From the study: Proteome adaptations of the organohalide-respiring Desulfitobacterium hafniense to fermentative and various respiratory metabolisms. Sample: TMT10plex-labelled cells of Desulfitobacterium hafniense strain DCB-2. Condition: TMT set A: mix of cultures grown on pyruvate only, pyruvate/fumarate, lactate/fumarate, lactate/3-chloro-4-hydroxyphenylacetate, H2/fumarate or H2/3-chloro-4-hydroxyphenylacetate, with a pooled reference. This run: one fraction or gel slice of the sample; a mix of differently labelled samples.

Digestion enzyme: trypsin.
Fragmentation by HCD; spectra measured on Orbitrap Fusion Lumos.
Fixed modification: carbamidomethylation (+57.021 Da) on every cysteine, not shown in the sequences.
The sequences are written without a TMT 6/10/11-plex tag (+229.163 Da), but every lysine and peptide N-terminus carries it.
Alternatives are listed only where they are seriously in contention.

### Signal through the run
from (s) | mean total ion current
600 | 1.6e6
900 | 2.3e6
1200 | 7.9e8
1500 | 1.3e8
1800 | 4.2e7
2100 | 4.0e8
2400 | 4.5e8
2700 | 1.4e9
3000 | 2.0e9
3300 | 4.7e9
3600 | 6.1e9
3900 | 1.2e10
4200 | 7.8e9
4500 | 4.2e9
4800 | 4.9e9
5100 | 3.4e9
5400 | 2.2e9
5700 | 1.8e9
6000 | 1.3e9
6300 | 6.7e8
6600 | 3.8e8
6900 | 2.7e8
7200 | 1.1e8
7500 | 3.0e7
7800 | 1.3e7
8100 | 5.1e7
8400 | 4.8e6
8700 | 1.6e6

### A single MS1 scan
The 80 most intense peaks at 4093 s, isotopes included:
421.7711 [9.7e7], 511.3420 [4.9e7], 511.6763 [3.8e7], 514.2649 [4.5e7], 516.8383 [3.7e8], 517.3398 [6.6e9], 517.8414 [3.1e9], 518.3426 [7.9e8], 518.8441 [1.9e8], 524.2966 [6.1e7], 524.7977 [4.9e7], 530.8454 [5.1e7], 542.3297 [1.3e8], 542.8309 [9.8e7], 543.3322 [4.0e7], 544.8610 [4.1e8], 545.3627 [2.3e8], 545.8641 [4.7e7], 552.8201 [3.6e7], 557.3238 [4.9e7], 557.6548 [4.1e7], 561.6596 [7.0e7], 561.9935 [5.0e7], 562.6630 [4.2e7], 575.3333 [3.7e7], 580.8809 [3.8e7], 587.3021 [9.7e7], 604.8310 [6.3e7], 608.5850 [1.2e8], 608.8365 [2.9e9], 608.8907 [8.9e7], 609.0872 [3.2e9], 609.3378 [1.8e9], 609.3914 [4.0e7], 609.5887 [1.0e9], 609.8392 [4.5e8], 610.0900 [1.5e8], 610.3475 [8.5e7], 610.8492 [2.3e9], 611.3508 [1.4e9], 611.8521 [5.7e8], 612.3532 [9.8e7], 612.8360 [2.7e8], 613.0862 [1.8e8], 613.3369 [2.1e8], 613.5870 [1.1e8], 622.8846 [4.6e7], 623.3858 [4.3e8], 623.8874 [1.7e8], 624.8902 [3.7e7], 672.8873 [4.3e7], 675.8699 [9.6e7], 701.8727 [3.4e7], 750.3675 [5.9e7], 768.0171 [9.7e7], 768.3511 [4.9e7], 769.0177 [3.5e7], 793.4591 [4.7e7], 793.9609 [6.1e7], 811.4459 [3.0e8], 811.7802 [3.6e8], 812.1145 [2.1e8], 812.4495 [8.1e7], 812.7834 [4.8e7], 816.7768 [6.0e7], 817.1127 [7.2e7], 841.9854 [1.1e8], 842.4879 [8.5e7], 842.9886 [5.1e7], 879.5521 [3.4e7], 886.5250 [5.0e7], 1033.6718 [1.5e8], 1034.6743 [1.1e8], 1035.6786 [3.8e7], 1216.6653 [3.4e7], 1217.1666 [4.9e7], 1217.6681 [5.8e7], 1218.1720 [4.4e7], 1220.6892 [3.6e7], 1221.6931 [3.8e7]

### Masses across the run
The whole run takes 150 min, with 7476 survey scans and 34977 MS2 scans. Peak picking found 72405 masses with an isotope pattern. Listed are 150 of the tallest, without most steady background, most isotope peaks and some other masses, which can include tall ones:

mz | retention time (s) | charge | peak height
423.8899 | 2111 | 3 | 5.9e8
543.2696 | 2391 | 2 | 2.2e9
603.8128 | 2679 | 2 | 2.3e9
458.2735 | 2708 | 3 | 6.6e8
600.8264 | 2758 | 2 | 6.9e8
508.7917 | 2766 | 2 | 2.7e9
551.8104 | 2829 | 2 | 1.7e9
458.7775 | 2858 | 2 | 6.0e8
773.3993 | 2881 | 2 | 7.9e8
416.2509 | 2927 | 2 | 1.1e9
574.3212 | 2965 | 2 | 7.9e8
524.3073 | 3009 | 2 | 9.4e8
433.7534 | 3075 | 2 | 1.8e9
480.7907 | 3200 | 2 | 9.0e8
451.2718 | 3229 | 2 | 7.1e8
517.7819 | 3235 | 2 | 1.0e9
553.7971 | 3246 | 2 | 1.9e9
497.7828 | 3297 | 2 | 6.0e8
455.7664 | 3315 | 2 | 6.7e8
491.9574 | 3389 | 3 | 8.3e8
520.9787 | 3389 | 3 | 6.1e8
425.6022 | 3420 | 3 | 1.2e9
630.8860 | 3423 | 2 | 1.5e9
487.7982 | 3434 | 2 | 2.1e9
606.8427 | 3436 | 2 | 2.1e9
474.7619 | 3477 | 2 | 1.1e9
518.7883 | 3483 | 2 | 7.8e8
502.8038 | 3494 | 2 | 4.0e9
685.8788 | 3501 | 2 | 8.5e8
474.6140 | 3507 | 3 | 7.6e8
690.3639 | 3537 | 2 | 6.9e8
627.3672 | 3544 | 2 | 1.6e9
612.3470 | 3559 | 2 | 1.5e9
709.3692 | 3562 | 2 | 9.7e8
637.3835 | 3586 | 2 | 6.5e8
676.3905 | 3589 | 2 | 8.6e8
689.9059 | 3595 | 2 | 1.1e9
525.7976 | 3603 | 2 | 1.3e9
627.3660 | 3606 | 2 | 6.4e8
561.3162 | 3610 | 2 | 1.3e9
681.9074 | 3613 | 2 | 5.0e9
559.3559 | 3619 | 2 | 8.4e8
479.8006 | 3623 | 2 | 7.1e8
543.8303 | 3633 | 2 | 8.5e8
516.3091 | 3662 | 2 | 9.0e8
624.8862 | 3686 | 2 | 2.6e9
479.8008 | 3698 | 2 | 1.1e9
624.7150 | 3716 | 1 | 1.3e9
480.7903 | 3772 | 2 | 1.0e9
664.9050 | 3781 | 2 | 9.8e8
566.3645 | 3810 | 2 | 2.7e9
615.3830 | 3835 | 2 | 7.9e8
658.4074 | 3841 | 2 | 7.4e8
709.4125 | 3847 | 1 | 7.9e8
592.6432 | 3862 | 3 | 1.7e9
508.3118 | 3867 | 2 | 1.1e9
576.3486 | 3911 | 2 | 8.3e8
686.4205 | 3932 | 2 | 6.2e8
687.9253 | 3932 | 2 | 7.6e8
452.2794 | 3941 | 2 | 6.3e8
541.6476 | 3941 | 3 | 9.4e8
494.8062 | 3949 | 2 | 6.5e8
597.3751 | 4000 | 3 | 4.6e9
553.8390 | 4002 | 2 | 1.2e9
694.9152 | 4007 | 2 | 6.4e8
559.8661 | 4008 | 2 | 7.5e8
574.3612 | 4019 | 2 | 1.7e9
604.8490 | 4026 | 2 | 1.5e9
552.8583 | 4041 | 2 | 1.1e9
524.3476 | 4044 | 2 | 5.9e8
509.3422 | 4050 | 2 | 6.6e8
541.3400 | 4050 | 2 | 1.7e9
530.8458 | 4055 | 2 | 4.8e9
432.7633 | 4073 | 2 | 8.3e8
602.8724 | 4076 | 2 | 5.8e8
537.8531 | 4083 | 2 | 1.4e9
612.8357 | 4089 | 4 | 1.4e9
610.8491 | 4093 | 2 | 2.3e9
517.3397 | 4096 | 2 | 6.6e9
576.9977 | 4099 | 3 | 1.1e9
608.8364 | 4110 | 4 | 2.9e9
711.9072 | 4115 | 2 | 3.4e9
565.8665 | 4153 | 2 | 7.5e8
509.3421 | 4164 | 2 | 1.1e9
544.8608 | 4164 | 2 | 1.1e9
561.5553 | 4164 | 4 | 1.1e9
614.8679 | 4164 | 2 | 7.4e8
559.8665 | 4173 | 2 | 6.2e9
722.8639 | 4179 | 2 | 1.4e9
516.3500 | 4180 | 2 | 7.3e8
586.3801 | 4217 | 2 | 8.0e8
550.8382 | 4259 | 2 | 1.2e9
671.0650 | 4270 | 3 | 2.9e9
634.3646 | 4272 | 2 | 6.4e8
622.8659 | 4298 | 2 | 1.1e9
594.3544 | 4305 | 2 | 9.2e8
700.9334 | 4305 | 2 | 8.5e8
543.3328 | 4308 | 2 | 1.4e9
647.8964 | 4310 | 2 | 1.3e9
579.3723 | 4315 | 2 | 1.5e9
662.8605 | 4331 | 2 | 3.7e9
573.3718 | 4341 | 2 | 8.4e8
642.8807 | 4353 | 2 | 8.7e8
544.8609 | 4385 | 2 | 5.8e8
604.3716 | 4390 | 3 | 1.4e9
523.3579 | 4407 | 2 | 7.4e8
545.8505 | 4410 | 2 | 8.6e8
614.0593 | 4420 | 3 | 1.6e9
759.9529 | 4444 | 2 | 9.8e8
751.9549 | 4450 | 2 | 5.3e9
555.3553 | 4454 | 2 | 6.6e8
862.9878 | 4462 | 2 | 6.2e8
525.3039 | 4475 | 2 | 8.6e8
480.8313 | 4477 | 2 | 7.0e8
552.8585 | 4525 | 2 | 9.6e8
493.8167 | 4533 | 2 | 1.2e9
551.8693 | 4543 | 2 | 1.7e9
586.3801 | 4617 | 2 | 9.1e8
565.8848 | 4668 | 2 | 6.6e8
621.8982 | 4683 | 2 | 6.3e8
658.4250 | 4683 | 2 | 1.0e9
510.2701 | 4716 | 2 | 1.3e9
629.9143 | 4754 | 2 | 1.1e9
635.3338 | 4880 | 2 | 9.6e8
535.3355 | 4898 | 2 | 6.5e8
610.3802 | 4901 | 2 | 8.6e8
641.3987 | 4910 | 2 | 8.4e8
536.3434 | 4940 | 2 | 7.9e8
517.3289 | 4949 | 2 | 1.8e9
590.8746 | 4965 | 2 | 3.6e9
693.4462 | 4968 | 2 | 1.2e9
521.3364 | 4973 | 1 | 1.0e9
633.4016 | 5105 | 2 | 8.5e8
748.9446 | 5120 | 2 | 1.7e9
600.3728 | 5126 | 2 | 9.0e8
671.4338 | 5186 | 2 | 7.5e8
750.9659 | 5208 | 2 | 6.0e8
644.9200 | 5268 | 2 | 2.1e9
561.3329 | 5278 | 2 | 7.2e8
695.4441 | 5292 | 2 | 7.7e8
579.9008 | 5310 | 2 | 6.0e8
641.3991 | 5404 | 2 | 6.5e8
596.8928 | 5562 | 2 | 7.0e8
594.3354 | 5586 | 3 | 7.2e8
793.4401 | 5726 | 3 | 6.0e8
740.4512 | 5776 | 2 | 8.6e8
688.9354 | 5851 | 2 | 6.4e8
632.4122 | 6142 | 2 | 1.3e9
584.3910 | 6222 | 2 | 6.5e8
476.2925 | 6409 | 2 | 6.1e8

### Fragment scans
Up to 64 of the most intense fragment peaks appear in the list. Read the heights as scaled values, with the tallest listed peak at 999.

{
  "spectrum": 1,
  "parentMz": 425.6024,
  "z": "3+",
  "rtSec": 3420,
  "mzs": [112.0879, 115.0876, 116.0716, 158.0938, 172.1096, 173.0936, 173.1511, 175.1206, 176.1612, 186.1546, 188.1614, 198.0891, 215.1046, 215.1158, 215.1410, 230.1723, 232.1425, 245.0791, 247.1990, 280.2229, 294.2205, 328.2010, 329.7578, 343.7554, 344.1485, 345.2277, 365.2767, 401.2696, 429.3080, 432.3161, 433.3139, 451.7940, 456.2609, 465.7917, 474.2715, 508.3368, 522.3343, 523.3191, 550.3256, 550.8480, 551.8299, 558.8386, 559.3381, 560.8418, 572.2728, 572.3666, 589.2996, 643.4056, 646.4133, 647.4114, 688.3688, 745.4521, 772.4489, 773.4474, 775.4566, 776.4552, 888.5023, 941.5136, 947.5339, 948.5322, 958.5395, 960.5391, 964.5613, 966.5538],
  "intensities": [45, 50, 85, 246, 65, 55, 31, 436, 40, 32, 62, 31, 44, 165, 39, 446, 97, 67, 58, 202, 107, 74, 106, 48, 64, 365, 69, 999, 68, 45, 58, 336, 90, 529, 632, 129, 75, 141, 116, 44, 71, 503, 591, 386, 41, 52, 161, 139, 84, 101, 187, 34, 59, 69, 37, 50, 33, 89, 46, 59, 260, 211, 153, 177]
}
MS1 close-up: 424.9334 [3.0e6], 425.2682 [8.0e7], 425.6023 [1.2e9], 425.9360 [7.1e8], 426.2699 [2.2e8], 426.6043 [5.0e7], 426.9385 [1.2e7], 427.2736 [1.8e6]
Marked peaks: y1 at 175.1206; y2 at 232.1425; y3 at 345.2277; y4 at 474.2715; y5 at 589.2996; y6 at 688.3688; b1²⁺ at 294.2205; b2²⁺ at 343.7554; b3²⁺ at 401.2696; b4²⁺ at 465.7917; b5²⁺ at 522.3343; b6²⁺ at 550.8480; y1-NH3 at 158.0938; y2-NH3 at 215.1158; y3-NH3 at 328.2010; y4-H2O at 456.2609; y5-NH3 at 572.2728; internal VD at 215.1046; internal DE at 245.0791; internal VDE at 344.1485; Imm-R-NH3 at 112.0879; tag ion at 230.1723
Suggested sequence: KVDELGR - 0.99

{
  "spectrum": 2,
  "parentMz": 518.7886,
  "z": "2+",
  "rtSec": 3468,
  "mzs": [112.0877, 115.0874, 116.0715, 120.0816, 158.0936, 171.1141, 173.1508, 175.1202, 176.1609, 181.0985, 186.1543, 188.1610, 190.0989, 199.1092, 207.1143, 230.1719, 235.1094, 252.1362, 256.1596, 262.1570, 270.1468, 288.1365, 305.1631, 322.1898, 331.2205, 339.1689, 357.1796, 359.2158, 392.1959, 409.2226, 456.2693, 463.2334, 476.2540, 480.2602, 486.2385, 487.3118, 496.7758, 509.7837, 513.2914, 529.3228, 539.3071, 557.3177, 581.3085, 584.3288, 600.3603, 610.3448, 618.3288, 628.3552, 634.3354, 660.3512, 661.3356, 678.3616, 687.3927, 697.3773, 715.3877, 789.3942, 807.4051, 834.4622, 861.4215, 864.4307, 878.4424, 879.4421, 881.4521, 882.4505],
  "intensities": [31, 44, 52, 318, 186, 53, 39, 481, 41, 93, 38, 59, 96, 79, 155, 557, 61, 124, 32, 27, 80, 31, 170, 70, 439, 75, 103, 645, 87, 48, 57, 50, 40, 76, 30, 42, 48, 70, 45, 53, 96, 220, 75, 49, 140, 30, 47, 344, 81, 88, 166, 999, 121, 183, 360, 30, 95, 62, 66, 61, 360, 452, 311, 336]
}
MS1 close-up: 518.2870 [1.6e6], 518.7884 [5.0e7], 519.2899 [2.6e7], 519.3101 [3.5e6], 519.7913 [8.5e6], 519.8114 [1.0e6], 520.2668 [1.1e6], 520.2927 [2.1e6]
Marked peaks: y1 at 175.1202; y2 at 322.1898; y3 at 409.2226; y4 at 480.2602; y5 at 581.3085; y6 at 678.3616; b1 at 359.2158; b2 at 456.2693; b3 at 557.3177; b4 at 628.3552; b5 at 715.3877; y1-NH3 at 158.0936; y2-NH3 at 305.1631; y3-NH3 at 392.1959; y4-NH3 at 463.2334; y6-H2O at 660.3512; y6-NH3 at 661.3356; b3-H2O at 539.3071; b4-H2O at 610.3448; b5-H2O at 697.3773; a1 at 331.2205; a3 at 529.3228; a4 at 600.3603; a5 at 687.3927; precursor-H2O²⁺ at 509.7837; internal PT-CO at 171.1141; internal PT-H2O at 181.0985; internal PT at 199.1092; internal SF-CO at 207.1143; internal SF at 235.1094; internal PTA-H2O at 252.1362; internal PTA at 270.1468; internal PTAS at 357.1796; Imm-R-NH3 at 112.0877; Imm-F at 120.0816; tag ion at 230.1719
Suggested sequence: EPTASFR - 0.99

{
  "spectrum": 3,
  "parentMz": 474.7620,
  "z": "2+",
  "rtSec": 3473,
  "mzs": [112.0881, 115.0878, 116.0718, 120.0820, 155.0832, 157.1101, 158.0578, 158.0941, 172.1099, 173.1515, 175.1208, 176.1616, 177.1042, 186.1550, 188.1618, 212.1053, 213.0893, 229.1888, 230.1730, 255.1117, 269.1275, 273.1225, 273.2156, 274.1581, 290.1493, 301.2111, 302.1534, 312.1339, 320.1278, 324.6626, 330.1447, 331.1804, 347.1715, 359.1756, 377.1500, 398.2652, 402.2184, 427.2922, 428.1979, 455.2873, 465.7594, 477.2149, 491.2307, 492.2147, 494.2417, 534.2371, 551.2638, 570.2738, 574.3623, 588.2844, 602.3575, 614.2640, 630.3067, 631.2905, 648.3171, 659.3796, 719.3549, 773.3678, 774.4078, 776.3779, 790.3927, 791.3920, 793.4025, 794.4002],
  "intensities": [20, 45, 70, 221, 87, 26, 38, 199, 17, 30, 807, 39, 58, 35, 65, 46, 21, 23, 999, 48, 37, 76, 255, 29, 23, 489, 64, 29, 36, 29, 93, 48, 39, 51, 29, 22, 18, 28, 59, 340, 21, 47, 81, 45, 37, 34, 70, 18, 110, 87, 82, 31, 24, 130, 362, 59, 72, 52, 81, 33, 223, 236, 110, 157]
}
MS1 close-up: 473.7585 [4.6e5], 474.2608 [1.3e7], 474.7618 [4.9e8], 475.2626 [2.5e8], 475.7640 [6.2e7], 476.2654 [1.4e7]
Marked peaks: y1 at 175.1208; y2 at 290.1493; y3 at 347.1715; y4 at 494.2417; y5 at 551.2638; y6 at 648.3171; y6²⁺ at 324.6626; b1 at 301.2111; b2 at 398.2652; b3 at 455.2873; b4 at 602.3575; b5 at 659.3796; b6 at 774.4078; y1-H2O at 157.1101; y1-NH3 at 158.0941; y2-NH3 at 273.1225; y3-NH3 at 330.1447; y4-NH3 at 477.2149; y5-NH3 at 534.2371; y6-H2O at 630.3067; y6-NH3 at 631.2905; a1 at 273.2156; a3 at 427.2922; a4 at 574.3623; precursor-H2O²⁺ at 465.7594; internal PG at 155.0832; internal PGF at 302.1534; internal FGD at 320.1278; internal PGFG at 359.1756; internal GFGD at 377.1500; Imm-R-NH3 at 112.0881; Imm-F at 120.0820; tag ion at 230.1730
Suggested sequence: APGFGDR - 0.99

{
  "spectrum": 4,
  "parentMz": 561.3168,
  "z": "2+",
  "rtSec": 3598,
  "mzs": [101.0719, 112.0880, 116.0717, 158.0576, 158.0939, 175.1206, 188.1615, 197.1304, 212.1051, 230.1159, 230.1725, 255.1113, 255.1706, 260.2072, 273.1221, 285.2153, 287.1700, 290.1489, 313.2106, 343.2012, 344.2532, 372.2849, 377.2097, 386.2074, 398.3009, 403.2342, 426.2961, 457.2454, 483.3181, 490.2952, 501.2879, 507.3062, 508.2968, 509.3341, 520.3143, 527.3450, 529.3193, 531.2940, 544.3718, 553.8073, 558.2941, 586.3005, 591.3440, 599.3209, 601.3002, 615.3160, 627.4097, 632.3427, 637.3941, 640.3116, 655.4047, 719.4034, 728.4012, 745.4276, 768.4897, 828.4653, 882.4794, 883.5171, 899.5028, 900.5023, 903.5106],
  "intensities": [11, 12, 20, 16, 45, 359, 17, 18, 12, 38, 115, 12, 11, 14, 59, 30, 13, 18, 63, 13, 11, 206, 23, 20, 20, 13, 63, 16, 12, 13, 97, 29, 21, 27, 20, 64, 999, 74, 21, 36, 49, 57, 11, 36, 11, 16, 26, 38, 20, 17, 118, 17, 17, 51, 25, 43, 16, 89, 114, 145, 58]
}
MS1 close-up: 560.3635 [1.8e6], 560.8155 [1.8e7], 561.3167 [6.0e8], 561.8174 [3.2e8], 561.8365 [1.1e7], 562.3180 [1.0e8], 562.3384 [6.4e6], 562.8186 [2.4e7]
Marked peaks: y1 at 175.1206; y2 at 290.1489; y3 at 403.2342; y4 at 531.2940; y5 at 632.3427; y6 at 745.4276; b1 at 377.2097; b2 at 490.2952; b3 at 591.3440; b4 at 719.4034; y1-NH3 at 158.0939; y2-NH3 at 273.1221; y3-NH3 at 386.2074; y5-NH3 at 615.3160; y6-NH3 at 728.4012; b2-CH4SO at 426.2961; b3-CH4SO at 527.3450; b4-CH4SO at 655.4047; b5-CH4SO at 768.4897; b6-CH4SO at 883.5171; precursor-CH4SO²⁺ at 529.3193; internal ITQ at 343.2012; Imm-Q at 101.0719; Imm-R-NH3 at 112.0880; tag ion at 230.1725
Suggested sequence: M[+15.9949]ITQIDR - 0.99

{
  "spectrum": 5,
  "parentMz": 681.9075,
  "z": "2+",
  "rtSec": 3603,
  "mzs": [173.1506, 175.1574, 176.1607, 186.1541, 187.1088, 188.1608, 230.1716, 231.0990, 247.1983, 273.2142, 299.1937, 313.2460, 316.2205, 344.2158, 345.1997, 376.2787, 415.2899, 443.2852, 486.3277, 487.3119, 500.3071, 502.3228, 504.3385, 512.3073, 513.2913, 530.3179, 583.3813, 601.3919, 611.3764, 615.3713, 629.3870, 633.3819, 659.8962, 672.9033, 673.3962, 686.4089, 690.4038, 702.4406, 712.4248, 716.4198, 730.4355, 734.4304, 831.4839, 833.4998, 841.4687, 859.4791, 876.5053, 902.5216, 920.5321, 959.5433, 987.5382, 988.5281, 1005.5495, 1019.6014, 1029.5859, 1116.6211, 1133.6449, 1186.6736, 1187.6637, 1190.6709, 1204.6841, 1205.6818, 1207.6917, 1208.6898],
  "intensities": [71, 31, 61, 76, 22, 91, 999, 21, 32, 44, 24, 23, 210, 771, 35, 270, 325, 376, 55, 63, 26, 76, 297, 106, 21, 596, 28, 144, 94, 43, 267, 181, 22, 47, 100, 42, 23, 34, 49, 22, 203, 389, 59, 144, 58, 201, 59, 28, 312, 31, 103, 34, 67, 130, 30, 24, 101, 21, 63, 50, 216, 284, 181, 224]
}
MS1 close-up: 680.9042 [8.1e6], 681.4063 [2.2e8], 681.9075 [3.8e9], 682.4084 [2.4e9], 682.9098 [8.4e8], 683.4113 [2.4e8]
Marked peaks: y1 at 376.2787; y2 at 504.3385; y3 at 633.3819; y4 at 734.4304; y5 at 833.4998; y6 at 920.5321; y7 at 1019.6014; b1 at 344.2158; b2 at 443.2852; b3 at 530.3179; b4 at 629.3870; b5 at 730.4355; b6 at 859.4791; b7 at 987.5382; y2-H2O at 486.3277; y2-NH3 at 487.3119; y3-H2O at 615.3713; y4-H2O at 716.4198; y6-H2O at 902.5216; b3-H2O at 512.3073; b3-NH3 at 513.2913; b4-H2O at 611.3764; b5-H2O at 712.4248; b6-H2O at 841.4687; a1 at 316.2205; a2 at 415.2899; a3 at 502.3228; a4 at 601.3919; a5 at 702.4406; a6 at 831.4839; a7 at 959.5433; precursor-H2O²⁺ at 672.9033; precursor-NH3²⁺ at 673.3962; internal VS at 187.1088; internal TE at 231.0990; tag ion at 230.1716
Suggested sequence: NVSVTEQK - 0.99

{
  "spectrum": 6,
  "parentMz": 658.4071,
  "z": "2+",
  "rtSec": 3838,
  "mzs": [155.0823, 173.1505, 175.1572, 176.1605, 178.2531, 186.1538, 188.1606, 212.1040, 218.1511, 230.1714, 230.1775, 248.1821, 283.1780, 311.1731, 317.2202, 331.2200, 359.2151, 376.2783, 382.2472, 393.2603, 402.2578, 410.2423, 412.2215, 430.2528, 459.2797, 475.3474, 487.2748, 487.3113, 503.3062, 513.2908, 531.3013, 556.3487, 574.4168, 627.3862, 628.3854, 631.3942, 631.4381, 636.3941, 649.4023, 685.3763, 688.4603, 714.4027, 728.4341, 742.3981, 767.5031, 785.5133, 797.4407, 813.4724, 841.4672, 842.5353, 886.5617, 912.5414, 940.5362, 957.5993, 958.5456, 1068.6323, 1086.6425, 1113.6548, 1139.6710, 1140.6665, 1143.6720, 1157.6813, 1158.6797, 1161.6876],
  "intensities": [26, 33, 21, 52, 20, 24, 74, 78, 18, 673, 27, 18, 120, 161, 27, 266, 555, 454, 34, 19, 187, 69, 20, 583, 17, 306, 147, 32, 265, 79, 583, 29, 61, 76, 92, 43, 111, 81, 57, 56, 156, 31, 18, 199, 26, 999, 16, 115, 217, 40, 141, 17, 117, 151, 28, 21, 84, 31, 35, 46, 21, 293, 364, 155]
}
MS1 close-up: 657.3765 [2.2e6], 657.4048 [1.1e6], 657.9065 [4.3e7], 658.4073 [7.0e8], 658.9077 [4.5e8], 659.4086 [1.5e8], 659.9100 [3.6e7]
Marked peaks: y1 at 376.2783; y2 at 475.3474; y3 at 574.4168; y4 at 631.4381; y5 at 688.4603; y6 at 785.5133; y6²⁺ at 393.2603; y7 at 886.5617; y8 at 957.5993; b1 at 359.2151; b2 at 430.2528; b3 at 531.3013; b5 at 685.3763; b6 at 742.3981; b7 at 841.4672; b8 at 940.5362; b3-H2O at 513.2908; a1 at 331.2200; a2 at 402.2578; a3 at 503.3062; a6 at 714.4027; a7 at 813.4724; a8 at 912.5414; precursor-H2O²⁺ at 649.4023; internal PG at 155.0823; internal PGG at 212.1040; internal PGGV at 311.1731; internal PGGVV at 410.2423; tag ion at 230.1714
Suggested sequence: EATPGGVVK - 0.99

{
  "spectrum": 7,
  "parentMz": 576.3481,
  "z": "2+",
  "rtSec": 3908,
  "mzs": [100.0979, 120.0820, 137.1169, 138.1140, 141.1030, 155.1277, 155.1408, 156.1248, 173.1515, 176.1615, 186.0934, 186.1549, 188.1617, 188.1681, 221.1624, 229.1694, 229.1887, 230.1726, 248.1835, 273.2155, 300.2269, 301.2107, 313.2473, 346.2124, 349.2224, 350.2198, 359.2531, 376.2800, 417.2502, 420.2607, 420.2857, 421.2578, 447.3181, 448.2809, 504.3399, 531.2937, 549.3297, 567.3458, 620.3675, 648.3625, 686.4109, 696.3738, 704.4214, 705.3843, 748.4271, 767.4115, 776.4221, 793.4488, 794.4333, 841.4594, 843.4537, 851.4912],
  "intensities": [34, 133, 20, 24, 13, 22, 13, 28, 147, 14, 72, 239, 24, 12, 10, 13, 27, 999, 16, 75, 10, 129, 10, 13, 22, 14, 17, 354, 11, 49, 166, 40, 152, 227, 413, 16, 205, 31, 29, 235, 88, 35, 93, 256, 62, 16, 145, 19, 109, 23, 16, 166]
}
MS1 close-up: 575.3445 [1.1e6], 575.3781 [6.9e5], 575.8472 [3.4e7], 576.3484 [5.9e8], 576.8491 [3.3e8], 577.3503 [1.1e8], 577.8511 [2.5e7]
Marked peaks: y1 at 376.2800; y2 at 447.3181; y3 at 504.3399; y5 at 704.4214; y6 at 851.4912; b1 at 301.2107; b2 at 448.2809; b4 at 648.3625; b5 at 705.3843; b6 at 776.4221; y1-NH3 at 359.2531; y5-H2O at 686.4109; a1 at 273.2155; a2 at 420.2857; a3 at 549.3297; a4 at 620.3675; a6 at 748.4271; precursor-H2O²⁺ at 567.3458; Imm-F at 120.0820; tag ion at 230.1726
Suggested sequence: AFEAGAK - 0.95

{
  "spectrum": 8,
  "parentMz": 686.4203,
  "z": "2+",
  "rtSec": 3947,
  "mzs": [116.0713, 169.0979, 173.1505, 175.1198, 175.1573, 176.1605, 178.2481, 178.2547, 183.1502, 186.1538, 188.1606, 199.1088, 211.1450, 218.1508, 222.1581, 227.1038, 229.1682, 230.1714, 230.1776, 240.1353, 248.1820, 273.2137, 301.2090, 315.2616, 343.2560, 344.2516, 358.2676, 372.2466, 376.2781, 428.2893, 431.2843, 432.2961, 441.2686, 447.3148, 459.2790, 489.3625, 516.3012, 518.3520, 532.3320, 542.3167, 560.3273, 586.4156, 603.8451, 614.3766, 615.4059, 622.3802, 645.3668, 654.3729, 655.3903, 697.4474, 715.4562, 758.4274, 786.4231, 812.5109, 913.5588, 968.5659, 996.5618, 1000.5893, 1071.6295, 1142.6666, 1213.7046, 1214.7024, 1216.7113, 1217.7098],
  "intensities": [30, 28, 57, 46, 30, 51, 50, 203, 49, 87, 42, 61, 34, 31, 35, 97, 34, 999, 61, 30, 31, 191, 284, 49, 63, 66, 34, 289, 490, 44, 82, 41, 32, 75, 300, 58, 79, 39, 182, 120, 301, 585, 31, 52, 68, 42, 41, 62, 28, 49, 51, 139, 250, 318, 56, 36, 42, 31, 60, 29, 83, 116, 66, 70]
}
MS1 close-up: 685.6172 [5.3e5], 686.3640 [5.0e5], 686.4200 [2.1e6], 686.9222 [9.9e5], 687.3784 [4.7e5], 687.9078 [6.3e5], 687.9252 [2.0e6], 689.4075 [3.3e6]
Marked peaks: y1 at 376.2781; y2 at 489.3625; y3 at 586.4156; y4 at 715.4562; y5 at 812.5109; y6 at 913.5588; y7 at 1000.5893; y8 at 1071.6295; b1 at 301.2090; b2 at 372.2466; b3 at 459.2790; b4 at 560.3273; b6 at 786.4231; b8 at 996.5618; y1-H2O at 358.2676; y4-H2O at 697.4474; b3-H2O at 441.2686; b4-H2O at 542.3167; a1 at 273.2137; a2 at 344.2516; a3 at 431.2843; a4 at 532.3320; a6 at 758.4274; a8 at 968.5659; internal PI-CO at 183.1502; internal TP at 199.1088; internal PI at 211.1450; internal PE at 227.1038; tag ion at 230.1714
Suggested sequence: AASTPEPIK - 0.99

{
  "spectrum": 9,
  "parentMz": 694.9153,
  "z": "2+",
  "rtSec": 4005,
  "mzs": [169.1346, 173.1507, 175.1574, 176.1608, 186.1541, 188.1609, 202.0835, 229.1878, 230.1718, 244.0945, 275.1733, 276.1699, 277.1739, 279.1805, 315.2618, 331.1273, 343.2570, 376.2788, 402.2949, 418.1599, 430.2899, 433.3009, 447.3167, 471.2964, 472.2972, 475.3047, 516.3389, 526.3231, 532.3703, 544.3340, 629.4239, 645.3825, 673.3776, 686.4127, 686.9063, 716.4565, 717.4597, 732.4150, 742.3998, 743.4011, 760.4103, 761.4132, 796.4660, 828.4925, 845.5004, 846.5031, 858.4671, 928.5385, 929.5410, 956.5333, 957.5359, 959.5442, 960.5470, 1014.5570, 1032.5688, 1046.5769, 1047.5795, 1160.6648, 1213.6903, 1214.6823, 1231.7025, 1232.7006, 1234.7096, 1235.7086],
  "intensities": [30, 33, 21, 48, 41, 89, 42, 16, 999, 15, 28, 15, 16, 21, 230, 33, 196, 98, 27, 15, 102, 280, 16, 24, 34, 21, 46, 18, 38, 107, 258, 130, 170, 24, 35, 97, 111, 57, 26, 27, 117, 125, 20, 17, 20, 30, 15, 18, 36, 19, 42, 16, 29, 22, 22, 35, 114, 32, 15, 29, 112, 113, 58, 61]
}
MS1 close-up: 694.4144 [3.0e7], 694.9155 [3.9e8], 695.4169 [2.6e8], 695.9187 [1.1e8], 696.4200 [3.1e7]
Marked peaks: y1 at 376.2788; y2 at 433.3009; y3 at 532.3703; y4 at 629.4239; y5 at 716.4565; y6 at 845.5004; y7 at 959.5442; y8 at 1046.5769; b1 at 343.2570; b2 at 430.2899; b3 at 544.3340; b4 at 673.3776; b5 at 760.4103; b7 at 956.5333; b3-H2O at 526.3231; b5-H2O at 742.3998; a1 at 315.2618; a2 at 402.2949; a3 at 516.3389; a4 at 645.3825; a5 at 732.4150; a7 at 928.5385; internal SNE at 331.1273; internal SNES at 418.1599; tag ion at 230.1718
Suggested sequence: ISNESPVGK - 0.99

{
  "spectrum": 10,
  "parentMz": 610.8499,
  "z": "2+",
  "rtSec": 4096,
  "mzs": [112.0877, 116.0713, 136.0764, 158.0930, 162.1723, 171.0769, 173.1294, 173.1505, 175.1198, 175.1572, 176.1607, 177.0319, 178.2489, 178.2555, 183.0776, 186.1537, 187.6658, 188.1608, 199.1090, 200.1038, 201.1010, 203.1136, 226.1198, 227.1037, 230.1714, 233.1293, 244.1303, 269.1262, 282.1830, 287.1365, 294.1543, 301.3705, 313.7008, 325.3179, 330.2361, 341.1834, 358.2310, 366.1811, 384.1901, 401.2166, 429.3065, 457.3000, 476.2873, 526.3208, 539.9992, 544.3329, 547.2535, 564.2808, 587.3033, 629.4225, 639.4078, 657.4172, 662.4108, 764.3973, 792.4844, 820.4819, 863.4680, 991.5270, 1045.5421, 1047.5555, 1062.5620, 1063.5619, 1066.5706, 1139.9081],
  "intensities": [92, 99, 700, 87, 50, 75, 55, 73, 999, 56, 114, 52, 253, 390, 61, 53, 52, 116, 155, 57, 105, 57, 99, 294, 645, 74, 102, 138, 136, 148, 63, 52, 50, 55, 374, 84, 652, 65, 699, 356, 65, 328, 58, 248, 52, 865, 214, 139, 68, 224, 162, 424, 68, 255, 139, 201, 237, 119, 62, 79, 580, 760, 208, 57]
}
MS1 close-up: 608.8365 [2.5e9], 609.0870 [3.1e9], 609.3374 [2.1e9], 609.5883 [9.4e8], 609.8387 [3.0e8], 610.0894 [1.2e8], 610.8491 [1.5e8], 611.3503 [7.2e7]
Marked peaks: y1 at 175.1198; y3 at 401.2166; y4 at 564.2808; y6 at 764.3973; y7 at 863.4680; b1 at 358.2310; b2 at 457.3000; b3 at 544.3329; b4 at 657.4172; b5 at 820.4819; y1-NH3 at 158.0930; y2-NH3 at 287.1365; y3-NH3 at 384.1901; y4-NH3 at 547.2535; b3-H2O at 526.3208; b4-H2O at 639.4078; a1 at 330.2361; a2 at 429.3065; a4 at 629.4225; a5 at 792.4844; internal PE-CO at 199.1090; internal PE at 227.1037; Imm-R-NH3 at 112.0877; Imm-Y at 136.0764; tag ion at 230.1714
Suggested sequence: QVSIYPER - 0.99

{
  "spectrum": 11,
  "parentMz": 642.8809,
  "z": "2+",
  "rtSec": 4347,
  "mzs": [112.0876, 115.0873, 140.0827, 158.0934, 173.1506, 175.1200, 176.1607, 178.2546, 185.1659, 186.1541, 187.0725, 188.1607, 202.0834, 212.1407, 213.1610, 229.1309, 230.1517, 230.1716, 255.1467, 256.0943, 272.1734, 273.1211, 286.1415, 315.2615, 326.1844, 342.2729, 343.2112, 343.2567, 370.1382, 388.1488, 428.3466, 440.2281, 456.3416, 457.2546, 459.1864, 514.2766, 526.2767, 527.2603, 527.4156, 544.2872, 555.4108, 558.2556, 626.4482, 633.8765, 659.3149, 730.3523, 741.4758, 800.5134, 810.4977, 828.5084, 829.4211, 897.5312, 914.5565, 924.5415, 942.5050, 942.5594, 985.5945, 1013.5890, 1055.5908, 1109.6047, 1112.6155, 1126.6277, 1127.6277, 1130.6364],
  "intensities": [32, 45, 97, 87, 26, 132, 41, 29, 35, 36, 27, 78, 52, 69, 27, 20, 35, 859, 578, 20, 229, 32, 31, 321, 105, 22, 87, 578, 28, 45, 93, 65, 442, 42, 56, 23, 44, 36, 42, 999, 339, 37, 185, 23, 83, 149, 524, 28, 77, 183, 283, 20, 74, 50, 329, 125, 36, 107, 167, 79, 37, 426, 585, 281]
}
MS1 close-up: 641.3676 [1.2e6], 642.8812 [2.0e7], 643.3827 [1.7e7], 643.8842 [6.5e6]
Marked peaks: y1 at 175.1200; y2 at 272.1734; y3 at 343.2112; y4 at 457.2546; y5 at 544.2872; y6 at 659.3149; y7 at 730.3523; y8 at 829.4211; y9 at 942.5050; b1 at 343.2567; b2 at 456.3416; b3 at 555.4108; b4 at 626.4482; b5 at 741.4758; b6 at 828.5084; b7 at 942.5594; b8 at 1013.5890; y1-NH3 at 158.0934; y2-NH3 at 255.1467; y3-NH3 at 326.1844; y4-NH3 at 440.2281; y5-H2O at 526.2767; y5-NH3 at 527.2603; b6-H2O at 810.4977; b7-H2O at 924.5415; a1 at 315.2615; a2 at 428.3466; a3 at 527.4156; a6 at 800.5134; a7 at 914.5565; a8 at 985.5945; precursor-H2O²⁺ at 633.8765; internal IV-CO at 185.1659; internal AD at 187.0725; internal SN at 202.0834; internal IV at 213.1610; internal SNA at 273.1211; internal VAD at 286.1415; internal ADSN at 388.1488; Imm-R-NH3 at 112.0876; tag ion at 230.1716
Suggested sequence: LIVADSNAPR - 0.99

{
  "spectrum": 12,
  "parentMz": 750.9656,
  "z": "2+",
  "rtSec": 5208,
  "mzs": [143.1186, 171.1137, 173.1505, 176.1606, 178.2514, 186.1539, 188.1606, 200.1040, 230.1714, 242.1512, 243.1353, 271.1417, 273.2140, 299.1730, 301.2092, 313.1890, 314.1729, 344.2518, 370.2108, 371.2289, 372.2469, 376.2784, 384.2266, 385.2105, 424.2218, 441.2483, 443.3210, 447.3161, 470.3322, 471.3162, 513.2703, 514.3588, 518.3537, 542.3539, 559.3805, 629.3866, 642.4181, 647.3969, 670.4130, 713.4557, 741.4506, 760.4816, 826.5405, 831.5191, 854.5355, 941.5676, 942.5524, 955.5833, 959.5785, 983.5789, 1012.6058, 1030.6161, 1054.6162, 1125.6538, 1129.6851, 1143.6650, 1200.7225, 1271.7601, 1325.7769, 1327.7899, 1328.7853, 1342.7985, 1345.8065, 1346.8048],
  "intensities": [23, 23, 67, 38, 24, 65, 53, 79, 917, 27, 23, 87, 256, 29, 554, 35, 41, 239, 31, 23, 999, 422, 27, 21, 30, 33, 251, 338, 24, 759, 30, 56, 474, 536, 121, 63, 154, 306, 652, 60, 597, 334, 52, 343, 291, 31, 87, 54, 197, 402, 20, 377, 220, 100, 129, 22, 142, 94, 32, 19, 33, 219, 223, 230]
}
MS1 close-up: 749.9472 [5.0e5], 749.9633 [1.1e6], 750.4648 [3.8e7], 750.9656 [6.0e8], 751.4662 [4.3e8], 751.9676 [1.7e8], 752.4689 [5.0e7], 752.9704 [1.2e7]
Marked peaks: y1 at 376.2784; y2 at 447.3161; y3 at 518.3537; y4 at 647.3969; y5 at 760.4816; y6 at 831.5191; y7 at 959.5785; y8 at 1030.6161; y9 at 1129.6851; y10 at 1200.7225; b1 at 301.2092; b2 at 372.2469; b3 at 471.3162; b4 at 542.3539; b5 at 670.4130; b6 at 741.4506; b7 at 854.5355; b8 at 983.5789; b9 at 1054.6162; b10 at 1125.6538; y4-H2O at 629.3866; y7-H2O at 941.5676; y7-NH3 at 942.5524; y8-H2O at 1012.6058; a1 at 273.2140; a2 at 344.2518; a3 at 443.3210; a4 at 514.3588; a5 at 642.4181; a6 at 713.4557; a7 at 826.5405; a8 at 955.5833; internal AV-CO at 143.1186; internal AV at 171.1137; internal AQ at 200.1040; internal AVA at 242.1512; internal LE at 243.1353; internal AQA at 271.1417; internal VAQ at 299.1730; internal QAL at 313.1890; internal ALE at 314.1729; internal AVAQ at 370.2108; internal AQAL at 384.2266; internal ALEA at 385.2105; tag ion at 230.1714
Suggested sequence: AAVAQALEAAK - 0.99

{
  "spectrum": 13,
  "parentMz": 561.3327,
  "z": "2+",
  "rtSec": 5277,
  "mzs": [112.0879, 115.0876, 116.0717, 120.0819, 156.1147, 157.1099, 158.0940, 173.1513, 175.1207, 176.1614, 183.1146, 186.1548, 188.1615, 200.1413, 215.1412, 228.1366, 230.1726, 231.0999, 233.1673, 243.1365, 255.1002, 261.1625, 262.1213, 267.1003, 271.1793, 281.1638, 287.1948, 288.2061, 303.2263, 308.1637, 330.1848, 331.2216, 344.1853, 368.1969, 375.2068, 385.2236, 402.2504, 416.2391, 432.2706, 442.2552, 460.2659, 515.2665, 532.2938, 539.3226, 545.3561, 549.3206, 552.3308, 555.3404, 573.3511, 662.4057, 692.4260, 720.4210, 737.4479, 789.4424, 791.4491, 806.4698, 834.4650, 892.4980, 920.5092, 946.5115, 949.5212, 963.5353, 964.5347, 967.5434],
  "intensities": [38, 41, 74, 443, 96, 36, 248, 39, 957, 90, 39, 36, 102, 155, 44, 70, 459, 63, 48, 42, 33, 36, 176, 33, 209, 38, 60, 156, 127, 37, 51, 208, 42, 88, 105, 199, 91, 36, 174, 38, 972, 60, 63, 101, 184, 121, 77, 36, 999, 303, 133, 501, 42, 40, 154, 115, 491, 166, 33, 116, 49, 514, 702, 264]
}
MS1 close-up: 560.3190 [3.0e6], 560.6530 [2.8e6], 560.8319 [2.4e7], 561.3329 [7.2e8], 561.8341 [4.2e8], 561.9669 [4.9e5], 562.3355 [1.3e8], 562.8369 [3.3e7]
Marked peaks: y1 at 175.1207; y2 at 288.2061; y3 at 402.2504; y4 at 549.3206; y5 at 662.4057; y6 at 791.4491; b1 at 331.2216; b2 at 460.2659; b3 at 573.3511; b4 at 720.4210; b5 at 834.4650; y1-H2O at 157.1099; y1-NH3 at 158.0940; y2-NH3 at 271.1793; y3-NH3 at 385.2236; y4-NH3 at 532.2938; b2-H2O at 442.2552; b3-H2O at 555.3404; a1 at 303.2263; a2 at 432.2706; a3 at 545.3561; a4 at 692.4260; a5 at 806.4698; precursor-H2O²⁺ at 552.3308; internal NL-CO at 200.1413; internal EL-CO at 215.1412; internal NL at 228.1366; internal LF-CO at 233.1673; internal EL at 243.1365; internal LF at 261.1625; internal FN at 262.1213; internal LFN at 375.2068; Imm-R-NH3 at 112.0879; Imm-F at 120.0819; tag ion at 230.1726
Suggested sequence: TELFNLR - 0.99

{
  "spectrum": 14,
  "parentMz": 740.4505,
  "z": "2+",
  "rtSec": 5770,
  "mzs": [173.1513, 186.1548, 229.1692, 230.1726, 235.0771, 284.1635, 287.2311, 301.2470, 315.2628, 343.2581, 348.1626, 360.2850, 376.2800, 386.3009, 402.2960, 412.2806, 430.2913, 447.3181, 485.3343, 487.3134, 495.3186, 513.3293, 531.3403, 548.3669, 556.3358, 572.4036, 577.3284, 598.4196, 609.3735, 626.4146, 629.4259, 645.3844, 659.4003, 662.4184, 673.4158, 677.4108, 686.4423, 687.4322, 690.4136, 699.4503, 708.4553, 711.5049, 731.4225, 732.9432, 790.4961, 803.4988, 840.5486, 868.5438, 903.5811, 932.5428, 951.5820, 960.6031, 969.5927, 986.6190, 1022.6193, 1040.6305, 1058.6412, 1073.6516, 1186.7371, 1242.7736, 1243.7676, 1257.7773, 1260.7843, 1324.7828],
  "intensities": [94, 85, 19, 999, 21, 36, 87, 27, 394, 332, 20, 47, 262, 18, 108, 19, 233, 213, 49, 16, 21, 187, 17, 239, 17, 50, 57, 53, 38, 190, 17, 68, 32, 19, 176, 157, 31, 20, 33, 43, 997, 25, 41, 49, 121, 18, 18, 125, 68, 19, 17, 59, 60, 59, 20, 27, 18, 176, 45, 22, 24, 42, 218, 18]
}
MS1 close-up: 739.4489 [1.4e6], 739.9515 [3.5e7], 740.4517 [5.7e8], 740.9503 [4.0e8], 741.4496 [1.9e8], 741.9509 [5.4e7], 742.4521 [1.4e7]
Marked peaks: y1 at 376.2800; y2 at 447.3181; y3 at 548.3669; y4 at 677.4108; y5 at 790.4961; y6 at 903.5811; b1 at 343.2581; b2 at 430.2913; b3 at 577.3284; b4 at 690.4136; b5 at 803.4988; b6 at 932.5428; y3-NH3 at 531.3403; y4-H2O at 659.4003; y7-CH4SO at 986.6190; y8-CH4SO at 1073.6516; b2-H2O at 412.2806; b3-CH4SO at 513.3293; b4-CH4SO at 626.4146; b6-CH4SO at 868.5438; b7-CH4SO at 969.5927; b8-CH4SO at 1040.6305; a1 at 315.2628; a2 at 402.2960; a4 at 662.4184; precursor-CH4SO²⁺ at 708.4553; internal SM[+15.9949]L at 348.1626; tag ion at 230.1726
Suggested sequence: ISM[+15.9949]LLETAK - 0.99

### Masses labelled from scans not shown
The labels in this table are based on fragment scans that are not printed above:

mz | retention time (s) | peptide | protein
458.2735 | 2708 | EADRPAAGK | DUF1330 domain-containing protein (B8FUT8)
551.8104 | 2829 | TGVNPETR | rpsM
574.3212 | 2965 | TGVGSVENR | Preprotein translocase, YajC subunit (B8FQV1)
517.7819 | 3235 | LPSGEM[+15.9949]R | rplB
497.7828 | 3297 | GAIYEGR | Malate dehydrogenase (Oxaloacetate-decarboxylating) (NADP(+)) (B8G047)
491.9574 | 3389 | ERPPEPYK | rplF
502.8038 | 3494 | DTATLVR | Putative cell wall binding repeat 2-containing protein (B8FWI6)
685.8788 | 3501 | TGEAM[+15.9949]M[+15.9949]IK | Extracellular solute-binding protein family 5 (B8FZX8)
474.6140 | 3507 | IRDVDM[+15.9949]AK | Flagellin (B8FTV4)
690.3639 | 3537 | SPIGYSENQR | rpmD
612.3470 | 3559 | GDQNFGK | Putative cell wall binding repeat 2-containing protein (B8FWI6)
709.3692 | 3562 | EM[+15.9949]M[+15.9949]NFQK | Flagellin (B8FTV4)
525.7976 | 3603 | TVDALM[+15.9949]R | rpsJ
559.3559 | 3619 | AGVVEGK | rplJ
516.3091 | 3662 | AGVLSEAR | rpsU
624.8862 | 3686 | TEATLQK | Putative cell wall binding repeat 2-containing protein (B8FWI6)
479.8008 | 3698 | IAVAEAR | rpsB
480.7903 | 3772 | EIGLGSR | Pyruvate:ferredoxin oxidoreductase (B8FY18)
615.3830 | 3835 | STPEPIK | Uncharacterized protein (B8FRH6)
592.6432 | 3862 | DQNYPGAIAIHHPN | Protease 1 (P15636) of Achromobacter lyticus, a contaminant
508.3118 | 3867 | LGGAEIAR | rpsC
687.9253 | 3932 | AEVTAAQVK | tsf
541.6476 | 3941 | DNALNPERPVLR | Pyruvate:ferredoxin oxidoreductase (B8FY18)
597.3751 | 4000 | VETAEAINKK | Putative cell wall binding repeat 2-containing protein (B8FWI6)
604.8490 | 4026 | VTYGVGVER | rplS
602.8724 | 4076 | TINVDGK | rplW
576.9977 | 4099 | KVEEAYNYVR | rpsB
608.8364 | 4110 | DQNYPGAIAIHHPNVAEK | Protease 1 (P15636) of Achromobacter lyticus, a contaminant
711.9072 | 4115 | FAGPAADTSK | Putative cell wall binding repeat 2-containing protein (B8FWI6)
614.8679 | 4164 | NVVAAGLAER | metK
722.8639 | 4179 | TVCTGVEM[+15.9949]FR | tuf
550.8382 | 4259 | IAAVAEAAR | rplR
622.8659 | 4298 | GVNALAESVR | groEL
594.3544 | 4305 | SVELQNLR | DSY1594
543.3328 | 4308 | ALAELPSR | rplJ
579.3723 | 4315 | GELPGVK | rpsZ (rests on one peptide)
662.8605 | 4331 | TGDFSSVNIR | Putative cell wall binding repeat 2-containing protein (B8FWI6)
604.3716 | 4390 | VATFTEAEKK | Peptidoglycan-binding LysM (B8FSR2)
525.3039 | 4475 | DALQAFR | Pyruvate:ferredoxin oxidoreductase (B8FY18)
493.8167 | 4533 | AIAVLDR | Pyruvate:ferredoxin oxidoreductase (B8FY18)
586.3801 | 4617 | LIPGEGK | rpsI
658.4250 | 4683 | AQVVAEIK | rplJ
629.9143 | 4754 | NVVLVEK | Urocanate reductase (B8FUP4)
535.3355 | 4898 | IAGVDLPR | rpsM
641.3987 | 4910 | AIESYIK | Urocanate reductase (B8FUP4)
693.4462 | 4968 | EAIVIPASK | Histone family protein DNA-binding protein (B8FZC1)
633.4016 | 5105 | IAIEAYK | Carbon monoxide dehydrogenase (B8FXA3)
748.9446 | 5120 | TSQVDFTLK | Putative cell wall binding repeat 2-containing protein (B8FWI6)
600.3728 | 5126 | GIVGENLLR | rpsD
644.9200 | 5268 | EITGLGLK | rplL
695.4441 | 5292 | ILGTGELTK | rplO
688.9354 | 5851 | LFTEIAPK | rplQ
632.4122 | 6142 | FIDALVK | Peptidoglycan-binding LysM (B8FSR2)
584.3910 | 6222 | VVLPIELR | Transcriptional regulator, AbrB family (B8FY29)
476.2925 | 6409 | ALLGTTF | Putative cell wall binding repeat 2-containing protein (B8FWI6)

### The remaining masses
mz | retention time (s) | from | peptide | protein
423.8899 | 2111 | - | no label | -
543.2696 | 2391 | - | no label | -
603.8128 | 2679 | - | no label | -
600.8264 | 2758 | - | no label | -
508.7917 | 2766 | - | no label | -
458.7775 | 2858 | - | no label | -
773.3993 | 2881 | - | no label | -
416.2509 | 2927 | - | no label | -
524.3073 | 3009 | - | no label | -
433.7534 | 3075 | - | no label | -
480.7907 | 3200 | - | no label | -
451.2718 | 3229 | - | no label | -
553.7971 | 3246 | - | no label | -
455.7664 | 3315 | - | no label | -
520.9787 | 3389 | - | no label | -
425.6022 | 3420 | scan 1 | KVDELGR | Transcriptional regulator, AbrB family (B8FY29)
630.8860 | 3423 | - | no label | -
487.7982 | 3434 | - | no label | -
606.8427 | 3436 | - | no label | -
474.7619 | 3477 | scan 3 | APGFGDR | groEL
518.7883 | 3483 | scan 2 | EPTASFR | Pyruvate:ferredoxin oxidoreductase (B8FY18)
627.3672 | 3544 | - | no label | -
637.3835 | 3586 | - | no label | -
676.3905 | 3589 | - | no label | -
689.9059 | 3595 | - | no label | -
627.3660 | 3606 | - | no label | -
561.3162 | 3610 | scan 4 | M[+15.9949]ITQIDR | rplR
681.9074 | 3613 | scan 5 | NVSVTEQK | Putative cell wall binding repeat 2-containing protein (B8FWI6)
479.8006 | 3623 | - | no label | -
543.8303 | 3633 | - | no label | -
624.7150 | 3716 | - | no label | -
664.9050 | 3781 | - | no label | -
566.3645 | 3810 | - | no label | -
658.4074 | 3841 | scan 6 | EATPGGVVK | rplN
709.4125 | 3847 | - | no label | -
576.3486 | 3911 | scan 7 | AFEAGAK | Malate dehydrogenase (Oxaloacetate-decarboxylating) (NADP(+)) (B8G047)
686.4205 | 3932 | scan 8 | AASTPEPIK | Uncharacterized protein (B8FRH6)
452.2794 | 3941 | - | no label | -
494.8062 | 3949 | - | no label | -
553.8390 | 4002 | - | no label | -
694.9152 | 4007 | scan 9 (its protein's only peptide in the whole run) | ISNESPVGK | greA (rests on one peptide)
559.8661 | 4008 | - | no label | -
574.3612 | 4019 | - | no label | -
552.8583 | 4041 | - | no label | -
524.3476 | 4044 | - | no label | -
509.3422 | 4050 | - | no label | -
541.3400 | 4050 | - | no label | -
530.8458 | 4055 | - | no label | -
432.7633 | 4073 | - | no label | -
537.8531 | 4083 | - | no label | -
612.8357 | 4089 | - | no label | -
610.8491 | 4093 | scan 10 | QVSIYPER | rpmA
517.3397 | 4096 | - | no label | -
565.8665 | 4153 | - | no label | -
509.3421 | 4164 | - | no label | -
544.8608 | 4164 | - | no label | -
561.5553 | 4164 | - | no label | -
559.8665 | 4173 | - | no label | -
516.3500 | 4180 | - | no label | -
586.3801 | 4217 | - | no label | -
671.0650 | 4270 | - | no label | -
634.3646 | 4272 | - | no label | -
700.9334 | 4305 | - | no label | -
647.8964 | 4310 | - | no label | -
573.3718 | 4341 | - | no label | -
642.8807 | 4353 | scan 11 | LIVADSNAPR | rpsP
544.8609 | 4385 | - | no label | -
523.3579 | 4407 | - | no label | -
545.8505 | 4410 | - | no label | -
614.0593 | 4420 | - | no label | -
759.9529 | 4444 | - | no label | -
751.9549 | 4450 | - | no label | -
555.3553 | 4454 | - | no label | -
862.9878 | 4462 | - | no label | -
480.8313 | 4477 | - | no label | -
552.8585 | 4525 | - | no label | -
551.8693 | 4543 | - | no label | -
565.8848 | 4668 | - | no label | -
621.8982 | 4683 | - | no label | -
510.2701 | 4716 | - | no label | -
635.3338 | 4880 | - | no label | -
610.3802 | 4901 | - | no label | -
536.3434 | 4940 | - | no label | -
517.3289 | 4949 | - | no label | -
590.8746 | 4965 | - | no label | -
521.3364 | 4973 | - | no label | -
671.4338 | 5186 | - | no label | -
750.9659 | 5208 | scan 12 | AAVAQALEAAK | Urocanate reductase (B8FUP4)
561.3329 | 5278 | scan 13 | TELFNLR | rpmC
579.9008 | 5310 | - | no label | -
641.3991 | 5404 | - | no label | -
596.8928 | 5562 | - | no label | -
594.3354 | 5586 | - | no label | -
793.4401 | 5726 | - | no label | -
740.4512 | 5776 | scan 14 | ISM[+15.9949]LLETAK | Citryl-CoA lyase (B8G048)

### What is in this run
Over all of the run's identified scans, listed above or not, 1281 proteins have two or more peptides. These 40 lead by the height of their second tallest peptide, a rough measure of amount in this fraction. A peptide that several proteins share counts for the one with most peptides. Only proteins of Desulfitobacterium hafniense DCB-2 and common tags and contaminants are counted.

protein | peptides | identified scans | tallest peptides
Putative cell wall binding repeat 2-containing protein (Dhaf_4483, B8FWI6) | 80 | 144 | 5.0e9 4.6e9 4.0e9
Protease 1 (P15636, Achromobacter lyticus), a common contaminant | 27 | 75 | 2.9e9 1.7e9 3.9e8
Peptidoglycan-binding LysM (Dhaf_2242, B8FSR2) | 25 | 47 | 1.4e9 1.3e9 5.2e8
Large ribosomal subunit protein uL18 (rplR, B8G1Y2) | 3 | 5 | 1.3e9 1.2e9 2.6e8
Chaperonin GroEL (groEL, B8FNT7) | 12 | 20 | 1.1e9 1.1e9 2.9e8
Small ribosomal subunit protein uS2 (rpsB, B8FRG5) | 8 | 16 | 1.1e9 1.1e9 1.8e8
Pyruvate:ferredoxin oxidoreductase (Dhaf_0054, B8FY18) | 51 | 81 | 1.2e9 1.0e9 9.4e8
Large ribosomal subunit protein uL10 (rplJ, B8G1V2) | 11 | 14 | 1.4e9 1.0e9 8.4e8
Urocanate reductase (Dhaf_4309, B8FUP4) | 21 | 38 | 1.1e9 8.4e8 6.0e8
Flagellin (Dhaf_4189, B8FTV4) | 19 | 39 | 9.7e8 7.6e8 4.7e8
Citryl-CoA lyase (Dhaf_3086, B8G048) | 14 | 39 | 8.6e8 6.8e8 4.5e8
Small ribosomal subunit protein uS13 (rpsM, B8G1Z1) | 4 | 11 | 1.7e9 6.5e8 4.2e8
Transcriptional regulator, AbrB family (Dhaf_0065, B8FY29) | 7 | 9 | 1.2e9 6.5e8 1.3e8
Uncharacterized protein (Dhaf_3720, B8FRH6) | 19 | 32 | 7.9e8 6.2e8 4.4e8
Malate dehydrogenase (Oxaloacetate-decarboxylating) (NADP(+)) (Dhaf_3085, B8G047) | 11 | 18 | 8.3e8 6.0e8 4.1e8
Large ribosomal subunit protein uL15 (rplO, B8G1Y5) | 9 | 11 | 7.7e8 5.0e8 2.2e8
Elongation factor Tu (tuf, B8G1W4) | 23 | 33 | 1.4e9 4.7e8 1.9e8
Hydrogen:quinone oxidoreductase (Dhaf_2742, B8FWF6) | 11 | 16 | 4.7e8 4.6e8 4.4e8
Carbon monoxide dehydrogenase (Dhaf_2798, B8FXA3) | 23 | 37 | 8.5e8 4.5e8 3.3e8
Large ribosomal subunit protein uL1 (rplA, B8G1V1) | 3 | 5 | 4.4e8 4.4e8 4.3e8
Small ribosomal subunit protein uS3 (rpsC, B8G1X2) | 6 | 11 | 1.1e9 4.3e8 4.1e8
Small ribosomal subunit protein uS7 (rpsG, B8G1W2) | 9 | 18 | 5.8e8 4.0e8 1.9e8
Rubrerythrin (Dhaf_2235, B8FSQ7) | 7 | 16 | 3.9e8 3.9e8 2.4e8
Rubrerythrin (Dhaf_0382, B8G1S6) | 10 | 19 | 4.0e8 3.7e8 1.7e8
Putative septation protein SpoVG (spoVG, B8FY54) | 4 | 10 | 3.8e8 3.6e8 7.8e7
Large ribosomal subunit protein uL29 (rpmC, B8G1X4) | 2 | 5 | 7.2e8 3.6e8
Trigger factor 1 (tig1, Q24SJ8) | 8 | 16 | 4.2e8 3.5e8 1.9e8
Extracellular solute-binding protein family 5 (Dhaf_3016, B8FZX8) | 16 | 33 | 8.5e8 3.4e8 3.1e8
4-phytase (Dhaf_0453, B8G1Z7) | 15 | 20 | 3.9e8 3.4e8 1.2e8
Large ribosomal subunit protein uL6 (rplF, B8G1Y1) | 6 | 15 | 8.3e8 3.3e8 2.5e8
Elongation factor G (fusA, B8G1W3) | 20 | 27 | 5.4e8 3.2e8 3.2e8
Co-chaperonin GroES (groES, B8FNT6) | 2 | 4 | 3.6e8 3.1e8
Cysteine desulfurase IscS (iscS, B8FQR1) | 9 | 16 | 3.0e8 2.9e8 1.8e8
CO dehydrogenase/acetyl-CoA synthase delta subunit, TIM barrel (Dhaf_2793, B8FX98) | 9 | 13 | 3.2e8 2.9e8 1.7e8
Preprotein translocase, YajC subunit (Dhaf_3621, B8FQV1) | 2 | 4 | 7.9e8 2.9e8
Large ribosomal subunit protein uL2 (rplB, B8G1W9) | 16 | 34 | 1.0e9 2.8e8 2.8e7
UPF0342 protein DSY1594 (DSY1594, Q24X59) | 3 | 4 | 9.2e8 2.8e8 2.0e8
Major membrane immunogen, membrane-anchored lipoprotein (Dhaf_1503, B8FP30) | 13 | 26 | 5.2e8 2.7e8 1.8e8
Succinate--CoA ligase (ADP-forming) (Dhaf_3089, B8G051) | 13 | 22 | 5.4e8 2.7e8 1.3e8
Putative K(+)-stimulated pyrophosphate-energized sodium pump (hppA, B8FXV7) | 13 | 21 | 3.8e8 2.7e8 2.1e8